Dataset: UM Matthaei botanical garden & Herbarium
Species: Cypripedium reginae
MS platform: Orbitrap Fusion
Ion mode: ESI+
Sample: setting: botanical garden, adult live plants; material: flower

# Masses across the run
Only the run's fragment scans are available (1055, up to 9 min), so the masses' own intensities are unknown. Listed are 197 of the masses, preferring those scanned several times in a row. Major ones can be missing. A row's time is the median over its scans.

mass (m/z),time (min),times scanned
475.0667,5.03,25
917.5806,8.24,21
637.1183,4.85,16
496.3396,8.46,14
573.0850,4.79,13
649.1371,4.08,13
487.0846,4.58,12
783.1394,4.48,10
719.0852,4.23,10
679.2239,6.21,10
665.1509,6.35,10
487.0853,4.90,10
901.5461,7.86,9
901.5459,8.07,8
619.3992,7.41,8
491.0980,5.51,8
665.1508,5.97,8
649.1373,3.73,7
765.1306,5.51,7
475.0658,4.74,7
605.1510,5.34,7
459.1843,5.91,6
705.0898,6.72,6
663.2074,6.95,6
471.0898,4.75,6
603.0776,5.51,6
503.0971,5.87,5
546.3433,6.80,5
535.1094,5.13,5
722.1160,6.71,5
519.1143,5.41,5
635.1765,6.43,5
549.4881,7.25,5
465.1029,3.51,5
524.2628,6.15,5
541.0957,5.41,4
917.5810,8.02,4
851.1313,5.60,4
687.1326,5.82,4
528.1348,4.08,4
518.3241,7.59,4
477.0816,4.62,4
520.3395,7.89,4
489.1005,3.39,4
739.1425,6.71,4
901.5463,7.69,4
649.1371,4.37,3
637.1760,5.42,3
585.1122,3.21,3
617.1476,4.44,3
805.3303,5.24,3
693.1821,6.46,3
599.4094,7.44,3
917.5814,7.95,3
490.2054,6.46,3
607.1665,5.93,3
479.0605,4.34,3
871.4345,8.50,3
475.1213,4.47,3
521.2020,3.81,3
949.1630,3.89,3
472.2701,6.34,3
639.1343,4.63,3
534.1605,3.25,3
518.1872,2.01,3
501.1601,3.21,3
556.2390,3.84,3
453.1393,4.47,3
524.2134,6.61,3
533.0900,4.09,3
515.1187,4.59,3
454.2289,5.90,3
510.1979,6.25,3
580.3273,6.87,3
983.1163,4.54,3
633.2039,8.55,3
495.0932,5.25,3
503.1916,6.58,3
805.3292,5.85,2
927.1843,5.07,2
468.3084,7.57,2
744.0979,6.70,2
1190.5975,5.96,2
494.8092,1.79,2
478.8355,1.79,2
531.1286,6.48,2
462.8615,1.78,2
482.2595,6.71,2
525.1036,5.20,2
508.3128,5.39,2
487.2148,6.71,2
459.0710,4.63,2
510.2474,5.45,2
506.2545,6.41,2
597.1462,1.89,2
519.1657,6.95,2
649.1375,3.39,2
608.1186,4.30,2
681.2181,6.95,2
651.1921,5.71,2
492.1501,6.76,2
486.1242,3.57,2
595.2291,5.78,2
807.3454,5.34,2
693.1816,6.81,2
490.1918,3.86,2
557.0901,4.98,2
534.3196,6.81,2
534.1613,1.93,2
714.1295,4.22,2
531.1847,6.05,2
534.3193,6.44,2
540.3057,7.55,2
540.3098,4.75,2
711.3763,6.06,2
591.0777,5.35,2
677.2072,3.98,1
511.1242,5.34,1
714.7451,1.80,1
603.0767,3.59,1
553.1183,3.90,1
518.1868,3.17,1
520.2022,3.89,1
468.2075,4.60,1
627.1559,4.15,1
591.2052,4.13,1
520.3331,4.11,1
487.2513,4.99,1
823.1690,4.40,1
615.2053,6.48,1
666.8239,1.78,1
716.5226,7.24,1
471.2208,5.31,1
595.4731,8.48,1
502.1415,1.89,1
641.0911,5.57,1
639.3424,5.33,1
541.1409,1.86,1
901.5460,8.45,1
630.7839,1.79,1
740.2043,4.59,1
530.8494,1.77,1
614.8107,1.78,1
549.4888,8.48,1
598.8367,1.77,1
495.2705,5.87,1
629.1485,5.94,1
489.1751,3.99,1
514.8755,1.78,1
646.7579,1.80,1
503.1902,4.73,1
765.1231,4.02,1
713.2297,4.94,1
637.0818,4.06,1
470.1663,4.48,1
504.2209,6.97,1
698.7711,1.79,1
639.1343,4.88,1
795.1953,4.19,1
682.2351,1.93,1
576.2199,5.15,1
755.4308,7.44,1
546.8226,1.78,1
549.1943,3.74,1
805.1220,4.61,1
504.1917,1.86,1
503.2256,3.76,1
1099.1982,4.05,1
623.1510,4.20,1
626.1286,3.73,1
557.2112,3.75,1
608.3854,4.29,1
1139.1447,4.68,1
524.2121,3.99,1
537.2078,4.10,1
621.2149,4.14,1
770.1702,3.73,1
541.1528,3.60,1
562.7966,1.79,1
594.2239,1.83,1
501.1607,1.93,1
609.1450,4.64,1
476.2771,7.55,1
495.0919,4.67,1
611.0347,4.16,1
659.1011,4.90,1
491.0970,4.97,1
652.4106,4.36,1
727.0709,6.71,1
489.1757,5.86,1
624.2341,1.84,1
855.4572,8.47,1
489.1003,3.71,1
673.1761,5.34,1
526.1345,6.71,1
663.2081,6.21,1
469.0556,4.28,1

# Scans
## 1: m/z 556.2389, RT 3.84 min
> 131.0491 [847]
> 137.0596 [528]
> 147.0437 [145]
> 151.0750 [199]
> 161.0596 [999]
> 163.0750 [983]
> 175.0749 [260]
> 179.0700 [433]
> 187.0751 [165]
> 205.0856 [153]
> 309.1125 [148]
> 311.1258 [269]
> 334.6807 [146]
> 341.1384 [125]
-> [M+NH4]+ of C26H34O12; a weak lead is COc1cc(C(OC2OC(CO)C(O)C(O)C2O)C(CO)Oc2ccc(C=CCO)cc2OC)ccc1O or something close to it. (p = 0.53).
Annotated peaks: 131.0491 = C9H7O+; 137.0596 = C8H9O2+; 147.0437 = C9H7O2+; 151.0750 = C9H11O2+; 161.0596 = C10H9O2+; 163.0750 = C10H11O2+; 175.0749 = C11H11O2+; 179.0700 = C10H11O3+; 187.0751 = C12H11O2+; 205.0856 = C12H13O3+

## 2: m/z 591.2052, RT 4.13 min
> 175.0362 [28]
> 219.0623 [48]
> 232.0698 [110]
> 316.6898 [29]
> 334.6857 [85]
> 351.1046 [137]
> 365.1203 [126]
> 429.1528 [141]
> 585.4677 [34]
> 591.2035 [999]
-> [M+Na]+ of C27H36O13; a weak lead is Citrusin B, COc1cc(C(O)C(CO)Oc2c(OC)cc(C=CCO)cc2OC)ccc1OC1OC(CO)C(O)C(O)C1O or something close to it. (p = 0.58). Likely class: Lignan glycosides.
Annotated peaks: 175.0362 = C8H8NaO3+; 219.0623 = C10H12NaO4+; 351.1046 = C15H20NaO8+; 365.1203 = C16H22NaO8+; 429.1528 = C21H26NaO8+ loss of C6H10O5; 591.2035 = C27H36NaO13+ (precursor)

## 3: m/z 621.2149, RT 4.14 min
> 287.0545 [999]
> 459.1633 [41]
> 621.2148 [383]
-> [M+Na]+ of C28H38O14; a weak lead is COc1cc(C=CCO)cc(OC)c1OC(CO)C(O)c1cc(OC)c(OC2OC(CO)C(O)C(O)C2O)c(OC)c1 or something close to it. (p = 0.50).
Candidates for C28H38O14 [M+Na]+, with the chance of each: 0.07 COc1cc(C=CCO)cc(OC)c1OC(CO)C(O)c1cc(OC)c(OC2OC(CO)C(O)C(O)C2O)c(OC)c1; 0.05 COc1cc(C(O)C(COC2OC(CO)C(O)C(O)C2O)Oc2c(OC)cc(CC=CO)cc2OC)cc(OC)c1O; 0.88 none of these
Annotated peaks: 287.0545 = C15H11O6+; 459.1633 = C22H28NaO9+ loss of C6H10O5; 621.2148 = C28H38NaO14+ (precursor)

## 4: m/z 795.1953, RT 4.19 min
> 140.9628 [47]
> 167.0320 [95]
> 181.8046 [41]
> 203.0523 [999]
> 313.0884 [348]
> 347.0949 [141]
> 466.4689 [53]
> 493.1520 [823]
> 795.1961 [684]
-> [M+Na]+ of C33H40O21; a weak lead is CC1OC(Oc2c(-c3ccc(O)c(O)c3)oc3cc(O)cc(O)c3c2=O)C(O)C(O)C1OC1OC(COC2OC(CO)C(O)C(O)C2O)C(O)C(O)C1O or something close to it. (p = 0.52). Likely class: Flavonoids.
Annotated peaks: 167.0320 = C6H8NaO4+; 203.0523 = C6H12NaO6+; 347.0949 = C12H20NaO10+; 493.1520 = C18H30NaO14+; 795.1961 = C33H40NaO21+ (precursor)

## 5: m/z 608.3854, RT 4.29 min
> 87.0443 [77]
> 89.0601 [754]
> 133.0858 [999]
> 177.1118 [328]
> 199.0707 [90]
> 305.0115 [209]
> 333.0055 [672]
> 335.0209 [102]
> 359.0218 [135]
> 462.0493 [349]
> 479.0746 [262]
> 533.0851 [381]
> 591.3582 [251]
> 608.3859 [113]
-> [M+NH4]+ of C26H54O14, probably HO-PEG13-OH, OCCOCCOCCOCCOCCOCCOCCOCCOCCOCCOCCOCCOCCO. (p = 0.85). Likely class: Organooxygen compounds.
Candidates for C26H54O14 [M+NH4]+, with the chance of each: 0.85 HO-PEG13-OH, OCCOCCOCCOCCOCCOCCOCCOCCOCCOCCOCCOCCOCCO; 0.15 none of these
Annotated peaks: 87.0443 = C4H7O2+; 89.0601 = C4H9O2+; 133.0858 = C6H13O3+; 177.1118 = C8H17O4+; 591.3582 = C26H55O14+ loss of NH3; 608.3859 = C26H58NO14+ (precursor)

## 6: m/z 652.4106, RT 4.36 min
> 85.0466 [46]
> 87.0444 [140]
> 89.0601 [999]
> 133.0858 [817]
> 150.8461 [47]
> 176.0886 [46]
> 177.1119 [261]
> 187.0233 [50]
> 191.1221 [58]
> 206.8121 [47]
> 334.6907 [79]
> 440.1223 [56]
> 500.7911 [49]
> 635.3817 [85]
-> [M+NH4]+ of C28H58O15, probably HO-PEG14-OH, OCCOCCOCCOCCOCCOCCOCCOCCOCCOCCOCCOCCOCCOCCO. (p = 0.83). Likely class: Organooxygen compounds.
Candidates for C28H58O15 [M+NH4]+, with the chance of each: 0.83 HO-PEG14-OH, OCCOCCOCCOCCOCCOCCOCCOCCOCCOCCOCCOCCOCCOCCO; 0.17 none of these
Annotated peaks: 87.0444 = C4H7O2+; 89.0601 = C4H9O2+; 133.0858 = C6H13O3+; 177.1119 = C8H17O4+; 187.0233 = C7H7O6+

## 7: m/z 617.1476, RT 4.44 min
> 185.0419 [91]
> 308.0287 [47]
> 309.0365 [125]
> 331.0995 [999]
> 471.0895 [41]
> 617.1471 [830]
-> Likely kaempferol-3-O-rutinoside, CC1OC(OCC2OC(Oc3c(-c4ccc(O)cc4)oc4cc(O)cc(O)c4c3=O)C(O)C(O)C2O)C(O)C(O)C1O or a close isomer (C27H30O15, [M+Na]+). (p = 0.83). Likely class: Flavonoids.
Annotated peaks: 185.0419 = C6H10NaO5+; 309.0365 = C15H10NaO6+; 331.0995 = C12H20NaO9+; 471.0895 = C21H20NaO11+ loss of C6H10O4; 617.1471 = C27H30NaO15+ (precursor)

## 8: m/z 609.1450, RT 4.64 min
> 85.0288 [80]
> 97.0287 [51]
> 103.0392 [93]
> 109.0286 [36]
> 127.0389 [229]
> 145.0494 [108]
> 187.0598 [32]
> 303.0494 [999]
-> [M+H]+ of C27H28O16; a weak lead is CC(O)(CC(=O)O)CC(=O)OCC1OC(Oc2c(-c3ccc(O)c(O)c3)oc3cc(O)cc(O)c3c2=O)C(O)C(O)C1O or something close to it. (p = 0.52).
Candidates for C27H28O16 [M+H]+, with the chance of each: 0.34 CC(O)(CC(=O)O)CC(=O)OCC1OC(Oc2c(-c3ccc(O)c(O)c3)oc3cc(O)cc(O)c3c2=O)C(O)C(O)C1O; 0.66 none of these
Annotated peaks: 85.0288 = C4H5O2+; 97.0287 = C5H5O2+; 103.0392 = C4H7O3+; 127.0389 = C6H7O3+; 145.0494 = C6H9O4+; 303.0494 = C15H11O7+

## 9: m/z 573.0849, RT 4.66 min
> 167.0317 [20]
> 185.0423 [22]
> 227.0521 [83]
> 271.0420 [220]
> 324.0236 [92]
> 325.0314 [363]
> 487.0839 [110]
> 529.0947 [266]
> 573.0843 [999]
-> Tentative: Quercetin 3-O-malonylglucoside (C24H22O15, [M+Na]+), O=C(O)CC(=O)OCC1OC(Oc2c(-c3ccc(O)c(O)c3)oc3cc(O)cc(O)c3c2=O)C(O)C(O)C1O, or a close isomer. Compound class: Flavonoids.
Annotated peaks: 167.0317 = C6H8NaO4+; 185.0423 = C6H10NaO5+; 227.0521 = C8H12NaO6+; 271.0420 = C9H12NaO8+; 324.0236 = C15H9NaO7+•; 325.0314 = C15H10NaO7+; 487.0839 = C21H20NaO12+ loss of C3H2O3; 529.0947 = C23H22NaO13+ loss of CO2; 573.0843 = C24H22NaO15+ (precursor)

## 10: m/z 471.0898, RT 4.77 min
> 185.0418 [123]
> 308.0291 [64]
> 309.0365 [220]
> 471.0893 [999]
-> Likely Kaempferol-3-O-glucoside, O=c1c(OC2OC(CO)C(O)C(O)C2O)c(-c2ccc(O)cc2)oc2cc(O)cc(O)c12 or a close isomer (C21H20O11, [M+Na]+). (p = 0.82). Likely class: Flavonoids.
Annotated peaks: 185.0418 = C6H10NaO5+; 308.0291 = C15H9NaO6+•; 309.0365 = C15H10NaO6+ loss of C6H10O5; 471.0893 = C21H20NaO11+ (precursor)

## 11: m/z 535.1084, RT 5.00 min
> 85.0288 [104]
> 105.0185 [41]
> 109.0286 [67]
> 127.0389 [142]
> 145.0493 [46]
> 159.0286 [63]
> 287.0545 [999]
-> Likely UNII-Y21Y84KXUM, O=C(O)CC(=O)OCC1OC(Oc2c(-c3ccc(O)cc3)oc3cc(O)cc(O)c3c2=O)C(O)C(O)C1O or a close isomer (C24H22O14, [M+H]+). (p = 0.76). Likely class: Flavonoids.
Annotated peaks: 85.0288 = C4H5O2+; 105.0185 = C3H5O4+; 109.0286 = C6H5O2+; 127.0389 = C6H7O3+; 145.0493 = C6H9O4+; 159.0286 = C6H7O5+; 287.0545 = C15H11O6+

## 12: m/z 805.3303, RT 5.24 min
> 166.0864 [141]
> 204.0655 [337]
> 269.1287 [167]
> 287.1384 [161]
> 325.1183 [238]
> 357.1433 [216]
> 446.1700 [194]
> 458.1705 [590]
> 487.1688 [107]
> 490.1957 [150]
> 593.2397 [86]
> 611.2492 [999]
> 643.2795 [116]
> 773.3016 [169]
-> Formula C41H48N4O13, ion [M+H]+. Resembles Ep-PxB-5 (C=CC1=C(C)C(=Cc2[nH]c(C3c4[nH]c(Cc5[nH]c(C=O)c(C)c5CCOC5OC(CO)C(O)C(O)C5O)c(C)c4C(=O)C3C(=O)OC)c(CCC(=O)O)c2C)NC1=O) but not peak for peak; possibly an isomer.
Annotated peaks: 166.0864 = C9H12NO2+; 204.0655 = C11H10NO3+; 269.1287 = C16H17N2O2+; 287.1384 = C16H19N2O3+; 325.1183 = C18H17N2O4+; 357.1433 = C16H23NO8+•; 446.1700 = C22H26N2O8+•; 458.1705 = C26H24N3O5+; 490.1957 = C24H30N2O9+•; 643.2795 = C40H39N2O6+; 773.3016 = C40H45N4O12+ loss of CH4O

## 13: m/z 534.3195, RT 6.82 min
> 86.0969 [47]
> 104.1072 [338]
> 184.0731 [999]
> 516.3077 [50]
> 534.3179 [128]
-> Probably PC 18:2, C26H48NO8P, as [M+H]+. (p = 0.88).
Annotated peaks: 86.0969 = C5H12N+; 104.1072 = C5H14NO+; 184.0731 = C5H15NO4P+; 516.3077 = C26H47NO7P+ loss of H2O; 534.3179 = C26H49NO8P+ (precursor)

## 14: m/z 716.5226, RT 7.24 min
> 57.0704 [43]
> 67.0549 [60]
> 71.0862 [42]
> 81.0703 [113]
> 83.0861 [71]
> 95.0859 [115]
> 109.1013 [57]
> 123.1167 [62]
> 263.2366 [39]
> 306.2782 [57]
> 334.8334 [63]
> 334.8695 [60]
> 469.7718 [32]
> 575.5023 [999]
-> PE 34:2, C39H74NO8P, [M+H]+; phosphatidylethanolamine by its class-specific fragments.
Annotated peaks: 57.0704 = C4H9+; 67.0549 = C5H7+; 71.0862 = C5H11+; 81.0703 = C6H9+; 83.0861 = C6H11+; 95.0859 = C7H11+; 109.1013 = C8H13+; 123.1167 = C9H15+

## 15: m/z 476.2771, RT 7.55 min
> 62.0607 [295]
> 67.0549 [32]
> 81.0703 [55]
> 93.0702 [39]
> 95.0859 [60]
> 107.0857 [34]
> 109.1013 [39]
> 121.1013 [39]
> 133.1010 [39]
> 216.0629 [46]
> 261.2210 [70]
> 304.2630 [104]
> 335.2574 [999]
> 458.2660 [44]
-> lysophosphatidylethanolamine; LPE 18:3; C23H42NO7P; [M+H]+.
Annotated peaks: 62.0607 = C2H8NO+; 81.0703 = C6H9+; 95.0859 = C7H11+; 216.0629 = C5H15NO6P+; 261.2210 = C18H29O+; 304.2630 = C20H34NO+ loss of C3H9O6P; 458.2660 = C23H41NO6P+ loss of H2O

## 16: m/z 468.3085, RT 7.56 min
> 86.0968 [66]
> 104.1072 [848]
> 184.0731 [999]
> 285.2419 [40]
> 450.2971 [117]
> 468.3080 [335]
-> [M+H]+ of LPC 14:0, C22H46NO7P (rule-based lipid annotation).
Annotated peaks: 86.0968 = C5H12N+; 104.1072 = C5H14NO+; 184.0731 = C5H15NO4P+; 450.2971 = C22H45NO6P+ loss of H2O; 468.3080 = C22H47NO7P+ (precursor)

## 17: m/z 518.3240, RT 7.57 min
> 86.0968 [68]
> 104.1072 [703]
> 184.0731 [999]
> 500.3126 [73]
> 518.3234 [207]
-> Lipid: LPC 18:3 (C26H48NO7P, [M+H]+).
Annotated peaks: 86.0968 = C5H12N+; 104.1072 = C5H14NO+; 184.0731 = C5H15NO4P+; 518.3234 = C26H49NO7P+ (precursor)

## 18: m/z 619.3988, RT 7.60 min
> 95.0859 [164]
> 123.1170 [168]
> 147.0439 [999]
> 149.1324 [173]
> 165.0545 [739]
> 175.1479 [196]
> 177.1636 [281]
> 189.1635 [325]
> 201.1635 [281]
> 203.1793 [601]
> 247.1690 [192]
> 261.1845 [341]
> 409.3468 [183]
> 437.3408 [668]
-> [M+H]+ of C39H54O6; a weak lead is 3-O-cis-Coumaroylmaslinic acid, CC1(C)CCC2(C(=O)O)CCC3(C)C(=CCC4C5(C)CC(O)C(OC(=O)C=Cc6ccc(O)cc6)C(C)(C)C5CCC43C)C2C1 or something close to it. (p = 0.52). Likely class: Prenol lipids.
Candidates for C39H54O6 [M+H]+, with the chance of each: 0.17 3-O-cis-Coumaroylmaslinic acid, CC1(C)CCC2(C(=O)O)CCC3(C)C(=CCC4C5(C)CC(O)C(OC(=O)C=Cc6ccc(O)cc6)C(C)(C)C5CCC43C)C2C1; 0.09 CC1CCC2(C(=O)O)CCC3(C)C(=CCC4C5(C)CC(O)C(OC(=O)C=Cc6ccc(O)cc6)C(C)(C)C5CCC43C)C2C1C; 0.74 none of these
Annotated peaks: 95.0859 = C7H11+; 123.1170 = C9H15+; 147.0439 = C9H7O2+; 149.1324 = C11H17+; 165.0545 = C9H9O3+; 175.1479 = C13H19+; 177.1636 = C13H21+; 189.1635 = C14H21+; 201.1635 = C15H21+; 203.1793 = C15H23+; 247.1690 = C16H23O2+; 261.1845 = C17H25O2+; 409.3468 = C29H45O+; 437.3408 = C30H45O2+ loss of C9H10O4

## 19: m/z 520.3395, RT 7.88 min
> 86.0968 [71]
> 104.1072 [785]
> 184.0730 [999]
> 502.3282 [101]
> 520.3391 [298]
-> Level 3: LPC 18:2 | C26H50NO7P | [M+H]+.
Annotated peaks: 86.0968 = C5H12N+; 104.1072 = C5H14NO+; 184.0730 = C5H15NO4P+; 520.3391 = C26H51NO7P+ (precursor)

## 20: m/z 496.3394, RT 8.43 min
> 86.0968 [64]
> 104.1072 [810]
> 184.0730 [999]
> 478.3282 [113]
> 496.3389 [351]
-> Level 3: LPC 16:0 | C24H50NO7P | [M+H]+.
Annotated peaks: 86.0968 = C5H12N+; 104.1072 = C5H14NO+; 184.0730 = C5H15NO4P+; 496.3389 = C24H51NO7P+ (precursor)

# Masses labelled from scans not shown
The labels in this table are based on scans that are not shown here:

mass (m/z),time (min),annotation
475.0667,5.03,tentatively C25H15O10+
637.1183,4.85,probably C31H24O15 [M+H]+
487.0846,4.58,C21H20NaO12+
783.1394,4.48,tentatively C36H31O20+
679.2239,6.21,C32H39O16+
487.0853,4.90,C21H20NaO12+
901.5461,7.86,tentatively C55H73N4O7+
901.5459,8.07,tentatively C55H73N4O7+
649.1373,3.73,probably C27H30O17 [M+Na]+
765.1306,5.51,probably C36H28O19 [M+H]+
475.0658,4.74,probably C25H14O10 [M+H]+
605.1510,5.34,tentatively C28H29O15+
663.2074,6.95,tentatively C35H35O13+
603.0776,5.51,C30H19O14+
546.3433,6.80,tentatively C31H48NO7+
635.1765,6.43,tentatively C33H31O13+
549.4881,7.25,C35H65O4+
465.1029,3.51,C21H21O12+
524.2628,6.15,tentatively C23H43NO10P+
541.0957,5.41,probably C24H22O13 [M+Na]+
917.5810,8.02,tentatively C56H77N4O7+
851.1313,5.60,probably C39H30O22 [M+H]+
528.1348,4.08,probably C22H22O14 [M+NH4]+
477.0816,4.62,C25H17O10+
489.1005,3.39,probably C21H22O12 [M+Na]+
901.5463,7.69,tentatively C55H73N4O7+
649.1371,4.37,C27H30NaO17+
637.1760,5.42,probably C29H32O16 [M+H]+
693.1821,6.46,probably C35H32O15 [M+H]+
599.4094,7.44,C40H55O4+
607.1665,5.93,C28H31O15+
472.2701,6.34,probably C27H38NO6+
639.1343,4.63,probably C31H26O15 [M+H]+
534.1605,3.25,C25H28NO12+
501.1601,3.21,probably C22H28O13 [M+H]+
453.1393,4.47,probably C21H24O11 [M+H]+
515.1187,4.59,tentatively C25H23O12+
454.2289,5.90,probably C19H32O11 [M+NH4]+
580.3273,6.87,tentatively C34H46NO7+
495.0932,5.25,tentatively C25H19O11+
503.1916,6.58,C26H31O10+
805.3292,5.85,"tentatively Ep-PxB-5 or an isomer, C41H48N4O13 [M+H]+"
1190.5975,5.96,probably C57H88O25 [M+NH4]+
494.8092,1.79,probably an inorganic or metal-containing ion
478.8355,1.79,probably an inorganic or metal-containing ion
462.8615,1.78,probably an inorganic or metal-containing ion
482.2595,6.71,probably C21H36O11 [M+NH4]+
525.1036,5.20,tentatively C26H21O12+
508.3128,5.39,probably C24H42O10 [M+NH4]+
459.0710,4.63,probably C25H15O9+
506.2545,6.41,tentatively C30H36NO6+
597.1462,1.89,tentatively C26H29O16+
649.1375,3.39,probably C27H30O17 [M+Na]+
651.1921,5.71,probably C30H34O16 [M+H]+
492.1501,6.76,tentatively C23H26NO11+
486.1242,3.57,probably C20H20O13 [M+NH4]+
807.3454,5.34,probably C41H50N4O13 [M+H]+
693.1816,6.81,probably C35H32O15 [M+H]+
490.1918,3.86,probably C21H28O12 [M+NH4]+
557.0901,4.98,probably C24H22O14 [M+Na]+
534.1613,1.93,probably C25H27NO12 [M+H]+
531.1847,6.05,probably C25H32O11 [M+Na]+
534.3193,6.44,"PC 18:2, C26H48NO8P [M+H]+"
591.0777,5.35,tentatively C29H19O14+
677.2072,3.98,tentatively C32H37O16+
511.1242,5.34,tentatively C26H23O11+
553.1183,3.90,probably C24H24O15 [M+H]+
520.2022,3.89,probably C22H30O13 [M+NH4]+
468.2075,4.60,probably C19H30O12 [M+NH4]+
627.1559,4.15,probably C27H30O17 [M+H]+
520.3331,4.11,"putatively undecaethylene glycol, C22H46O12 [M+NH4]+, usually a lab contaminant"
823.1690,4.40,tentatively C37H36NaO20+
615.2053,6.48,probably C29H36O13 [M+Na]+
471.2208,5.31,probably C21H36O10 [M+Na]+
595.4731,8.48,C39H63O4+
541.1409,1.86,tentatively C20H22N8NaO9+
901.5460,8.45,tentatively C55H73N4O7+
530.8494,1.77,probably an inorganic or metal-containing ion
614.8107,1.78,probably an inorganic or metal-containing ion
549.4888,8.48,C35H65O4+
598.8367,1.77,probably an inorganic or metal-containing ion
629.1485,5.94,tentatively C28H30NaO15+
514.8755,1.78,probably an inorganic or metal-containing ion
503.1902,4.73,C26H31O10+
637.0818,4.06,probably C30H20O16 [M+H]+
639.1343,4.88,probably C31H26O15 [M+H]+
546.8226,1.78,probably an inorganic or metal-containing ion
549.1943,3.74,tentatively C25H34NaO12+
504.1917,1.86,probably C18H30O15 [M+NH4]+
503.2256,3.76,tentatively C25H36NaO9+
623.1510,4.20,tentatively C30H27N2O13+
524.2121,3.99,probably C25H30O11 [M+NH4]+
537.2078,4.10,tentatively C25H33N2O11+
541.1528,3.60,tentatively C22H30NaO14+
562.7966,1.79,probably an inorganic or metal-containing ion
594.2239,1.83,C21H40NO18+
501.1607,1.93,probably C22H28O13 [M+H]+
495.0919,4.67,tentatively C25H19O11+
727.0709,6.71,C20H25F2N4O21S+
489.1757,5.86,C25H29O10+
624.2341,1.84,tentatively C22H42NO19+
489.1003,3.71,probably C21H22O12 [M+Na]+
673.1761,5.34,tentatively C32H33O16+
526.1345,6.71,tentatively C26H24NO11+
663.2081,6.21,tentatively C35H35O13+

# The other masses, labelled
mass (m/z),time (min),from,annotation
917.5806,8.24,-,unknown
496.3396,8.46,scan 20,"LPC 16:0, C24H50NO7P [M+H]+"
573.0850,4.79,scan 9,"tentatively Quercetin 3-O-malonylglucoside or an isomer, C24H22O15 [M+Na]+"
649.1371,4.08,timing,probably [M+Na]+ of the molecule that gives 627.1559 (C27H30O17)
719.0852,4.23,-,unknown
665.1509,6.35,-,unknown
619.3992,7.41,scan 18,"tentatively 3-O-cis-Coumaroylmaslinic acid or an isomer, C39H54O6 [M+H]+"
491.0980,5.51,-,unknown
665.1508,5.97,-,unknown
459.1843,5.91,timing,probably [M+Na]+ of the molecule that gives 454.2289 (C19H32O11)
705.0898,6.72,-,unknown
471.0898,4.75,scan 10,"likely Kaempferol-3-O-glucoside or an isomer, C21H20O11 [M+Na]+"
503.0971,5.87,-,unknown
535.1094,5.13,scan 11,"likely UNII-Y21Y84KXUM or an isomer, C24H22O14 [M+H]+"
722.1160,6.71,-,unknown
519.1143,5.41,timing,probably [M+H]+ of the molecule that gives 541.0957 (C24H22O13)
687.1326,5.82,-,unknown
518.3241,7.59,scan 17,"LPC 18:3, C26H48NO7P [M+H]+"
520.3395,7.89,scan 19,"LPC 18:2, C26H50NO7P [M+H]+"
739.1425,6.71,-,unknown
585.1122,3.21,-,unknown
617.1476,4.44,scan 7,"likely kaempferol-3-O-rutinoside or an isomer, C27H30O15 [M+Na]+"
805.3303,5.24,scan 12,"tentatively Ep-PxB-5 or an isomer, C41H48N4O13 [M+H]+"
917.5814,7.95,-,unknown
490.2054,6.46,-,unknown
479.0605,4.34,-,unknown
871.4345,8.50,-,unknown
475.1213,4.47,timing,probably [M+Na]+ of the molecule that gives 453.1393 (C21H24O11)
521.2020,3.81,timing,probably [M+H-H2O]+ of the molecule that gives 556.2390 (C26H34O12)
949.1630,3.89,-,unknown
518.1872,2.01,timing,probably [M+NH4]+ of the molecule that gives 501.1607 (C22H28O13)
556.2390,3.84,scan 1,"tentatively COc1cc(C(OC2OC(CO)C(O)C(O)C2O)C(CO)Oc2ccc(C=CCO)cc2OC)ccc1O or an isomer, C26H34O12 [M+NH4]+"
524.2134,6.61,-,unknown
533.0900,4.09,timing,probably [M+Na]+ of the molecule that gives 528.1348 (C22H22O14)
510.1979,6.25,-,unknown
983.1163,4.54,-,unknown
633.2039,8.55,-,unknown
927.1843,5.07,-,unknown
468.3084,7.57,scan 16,"LPC 14:0, C22H46NO7P [M+H]+"
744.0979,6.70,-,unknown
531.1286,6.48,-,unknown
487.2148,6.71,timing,probably [M+Na]+ of the molecule that gives 482.2595 (C21H36O11)
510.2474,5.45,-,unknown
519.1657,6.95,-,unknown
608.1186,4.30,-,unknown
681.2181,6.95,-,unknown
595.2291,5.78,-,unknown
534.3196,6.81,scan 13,"likely PC 18:2, C26H48NO8P [M+H]+"
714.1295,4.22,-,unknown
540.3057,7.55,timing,probably [M+Na]+ of the molecule that gives 518.3241 (LPC 18:3)
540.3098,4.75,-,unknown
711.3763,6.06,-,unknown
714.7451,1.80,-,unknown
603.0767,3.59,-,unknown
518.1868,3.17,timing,probably [M+NH4]+ of the molecule that gives 501.1601 (C22H28O13)
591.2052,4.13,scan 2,"tentatively Citrusin B or an isomer, C27H36O13 [M+Na]+"
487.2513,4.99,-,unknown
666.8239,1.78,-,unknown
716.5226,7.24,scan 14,"PE 34:2, C39H74NO8P [M+H]+"
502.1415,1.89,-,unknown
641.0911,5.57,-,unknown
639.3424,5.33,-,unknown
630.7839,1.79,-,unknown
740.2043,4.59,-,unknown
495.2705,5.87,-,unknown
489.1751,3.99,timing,probably [M+H-H2O]+ of the molecule that gives 524.2121 (C25H30O11)
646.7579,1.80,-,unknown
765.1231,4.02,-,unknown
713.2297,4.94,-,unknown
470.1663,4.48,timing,probably [M+NH4]+ of the molecule that gives 453.1393 (C21H24O11)
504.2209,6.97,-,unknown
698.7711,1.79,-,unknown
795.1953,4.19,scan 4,"tentatively CC1OC(Oc2c(-c3ccc(O)c(O)c3)oc3cc(O)cc(O)c3c2=O)C(O)C(O)C1OC1OC(COC2OC(CO)C(O)C(O)C2O)C(O)C(O)C1O or an isomer, C33H40O21 [M+Na]+"
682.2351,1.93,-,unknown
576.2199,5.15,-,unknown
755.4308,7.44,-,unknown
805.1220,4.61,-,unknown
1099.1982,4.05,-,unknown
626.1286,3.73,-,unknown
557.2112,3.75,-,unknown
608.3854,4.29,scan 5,"likely HO-PEG13-OH, C26H54O14 [M+NH4]+, usually a lab contaminant"
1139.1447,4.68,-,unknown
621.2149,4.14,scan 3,"tentatively COc1cc(C=CCO)cc(OC)c1OC(CO)C(O)c1cc(OC)c(OC2OC(CO)C(O)C(O)C2O)c(OC)c1 or an isomer, C28H38O14 [M+Na]+"
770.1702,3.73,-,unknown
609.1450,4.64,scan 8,"tentatively CC(O)(CC(=O)O)CC(=O)OCC1OC(Oc2c(-c3ccc(O)c(O)c3)oc3cc(O)cc(O)c3c2=O)C(O)C(O)C1O or an isomer, C27H28O16 [M+H]+"
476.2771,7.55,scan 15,"LPE 18:3, C23H42NO7P [M+H]+"
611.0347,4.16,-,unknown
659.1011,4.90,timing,probably [M+Na]+ of the molecule that gives 637.1183 (C31H24O15)
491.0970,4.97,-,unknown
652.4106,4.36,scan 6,"likely HO-PEG14-OH, C28H58O15 [M+NH4]+, usually a lab contaminant"
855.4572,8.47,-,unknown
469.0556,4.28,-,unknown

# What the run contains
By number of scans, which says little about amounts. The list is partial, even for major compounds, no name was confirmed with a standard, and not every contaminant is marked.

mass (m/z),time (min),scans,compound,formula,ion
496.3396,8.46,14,LPC 16:0,C24H50NO7P,[M+H]+
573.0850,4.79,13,tentatively Quercetin 3-O-malonylglucoside or an isomer,C24H22O15,[M+Na]+
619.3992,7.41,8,tentatively 3-O-cis-Coumaroylmaslinic acid or an isomer,C39H54O6,[M+H]+
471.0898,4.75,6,likely Kaempferol-3-O-glucoside or an isomer,C21H20O11,[M+Na]+
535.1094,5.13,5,likely UNII-Y21Y84KXUM or an isomer,C24H22O14,[M+H]+
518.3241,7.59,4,LPC 18:3,C26H48NO7P,[M+H]+
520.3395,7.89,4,LPC 18:2,C26H50NO7P,[M+H]+
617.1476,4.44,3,likely kaempferol-3-O-rutinoside or an isomer,C27H30O15,[M+Na]+
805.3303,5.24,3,tentatively Ep-PxB-5 or an isomer,C41H48N4O13,[M+H]+
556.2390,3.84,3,tentatively COc1cc(C(OC2OC(CO)C(O)C(O)C2O)C(CO)Oc2ccc(C=CCO)cc2OC)ccc1O or an isomer,C26H34O12,[M+NH4]+
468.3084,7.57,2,LPC 14:0,C22H46NO7P,[M+H]+
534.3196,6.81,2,likely PC 18:2,C26H48NO8P,[M+H]+
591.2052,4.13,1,tentatively Citrusin B or an isomer,C27H36O13,[M+Na]+
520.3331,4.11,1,"putatively undecaethylene glycol, usually a lab contaminant",C22H46O12,[M+NH4]+
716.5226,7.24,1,PE 34:2,C39H74NO8P,[M+H]+
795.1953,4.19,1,tentatively CC1OC(Oc2c(-c3ccc(O)c(O)c3)oc3cc(O)cc(O)c3c2=O)C(O)C(O)C1OC1OC(COC2OC(CO)C(O)C(O)C2O)C(O)C(O)C1O or an isomer,C33H40O21,[M+Na]+
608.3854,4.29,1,"likely HO-PEG13-OH, usually a lab contaminant",C26H54O14,[M+NH4]+
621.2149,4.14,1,tentatively COc1cc(C=CCO)cc(OC)c1OC(CO)C(O)c1cc(OC)c(OC2OC(CO)C(O)C(O)C2O)c(OC)c1 or an isomer,C28H38O14,[M+Na]+
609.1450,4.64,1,tentatively CC(O)(CC(=O)O)CC(=O)OCC1OC(Oc2c(-c3ccc(O)c(O)c3)oc3cc(O)cc(O)c3c2=O)C(O)C(O)C1O or an isomer,C27H28O16,[M+H]+
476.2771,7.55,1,LPE 18:3,C23H42NO7P,[M+H]+
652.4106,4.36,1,"likely HO-PEG14-OH, usually a lab contaminant",C28H58O15,[M+NH4]+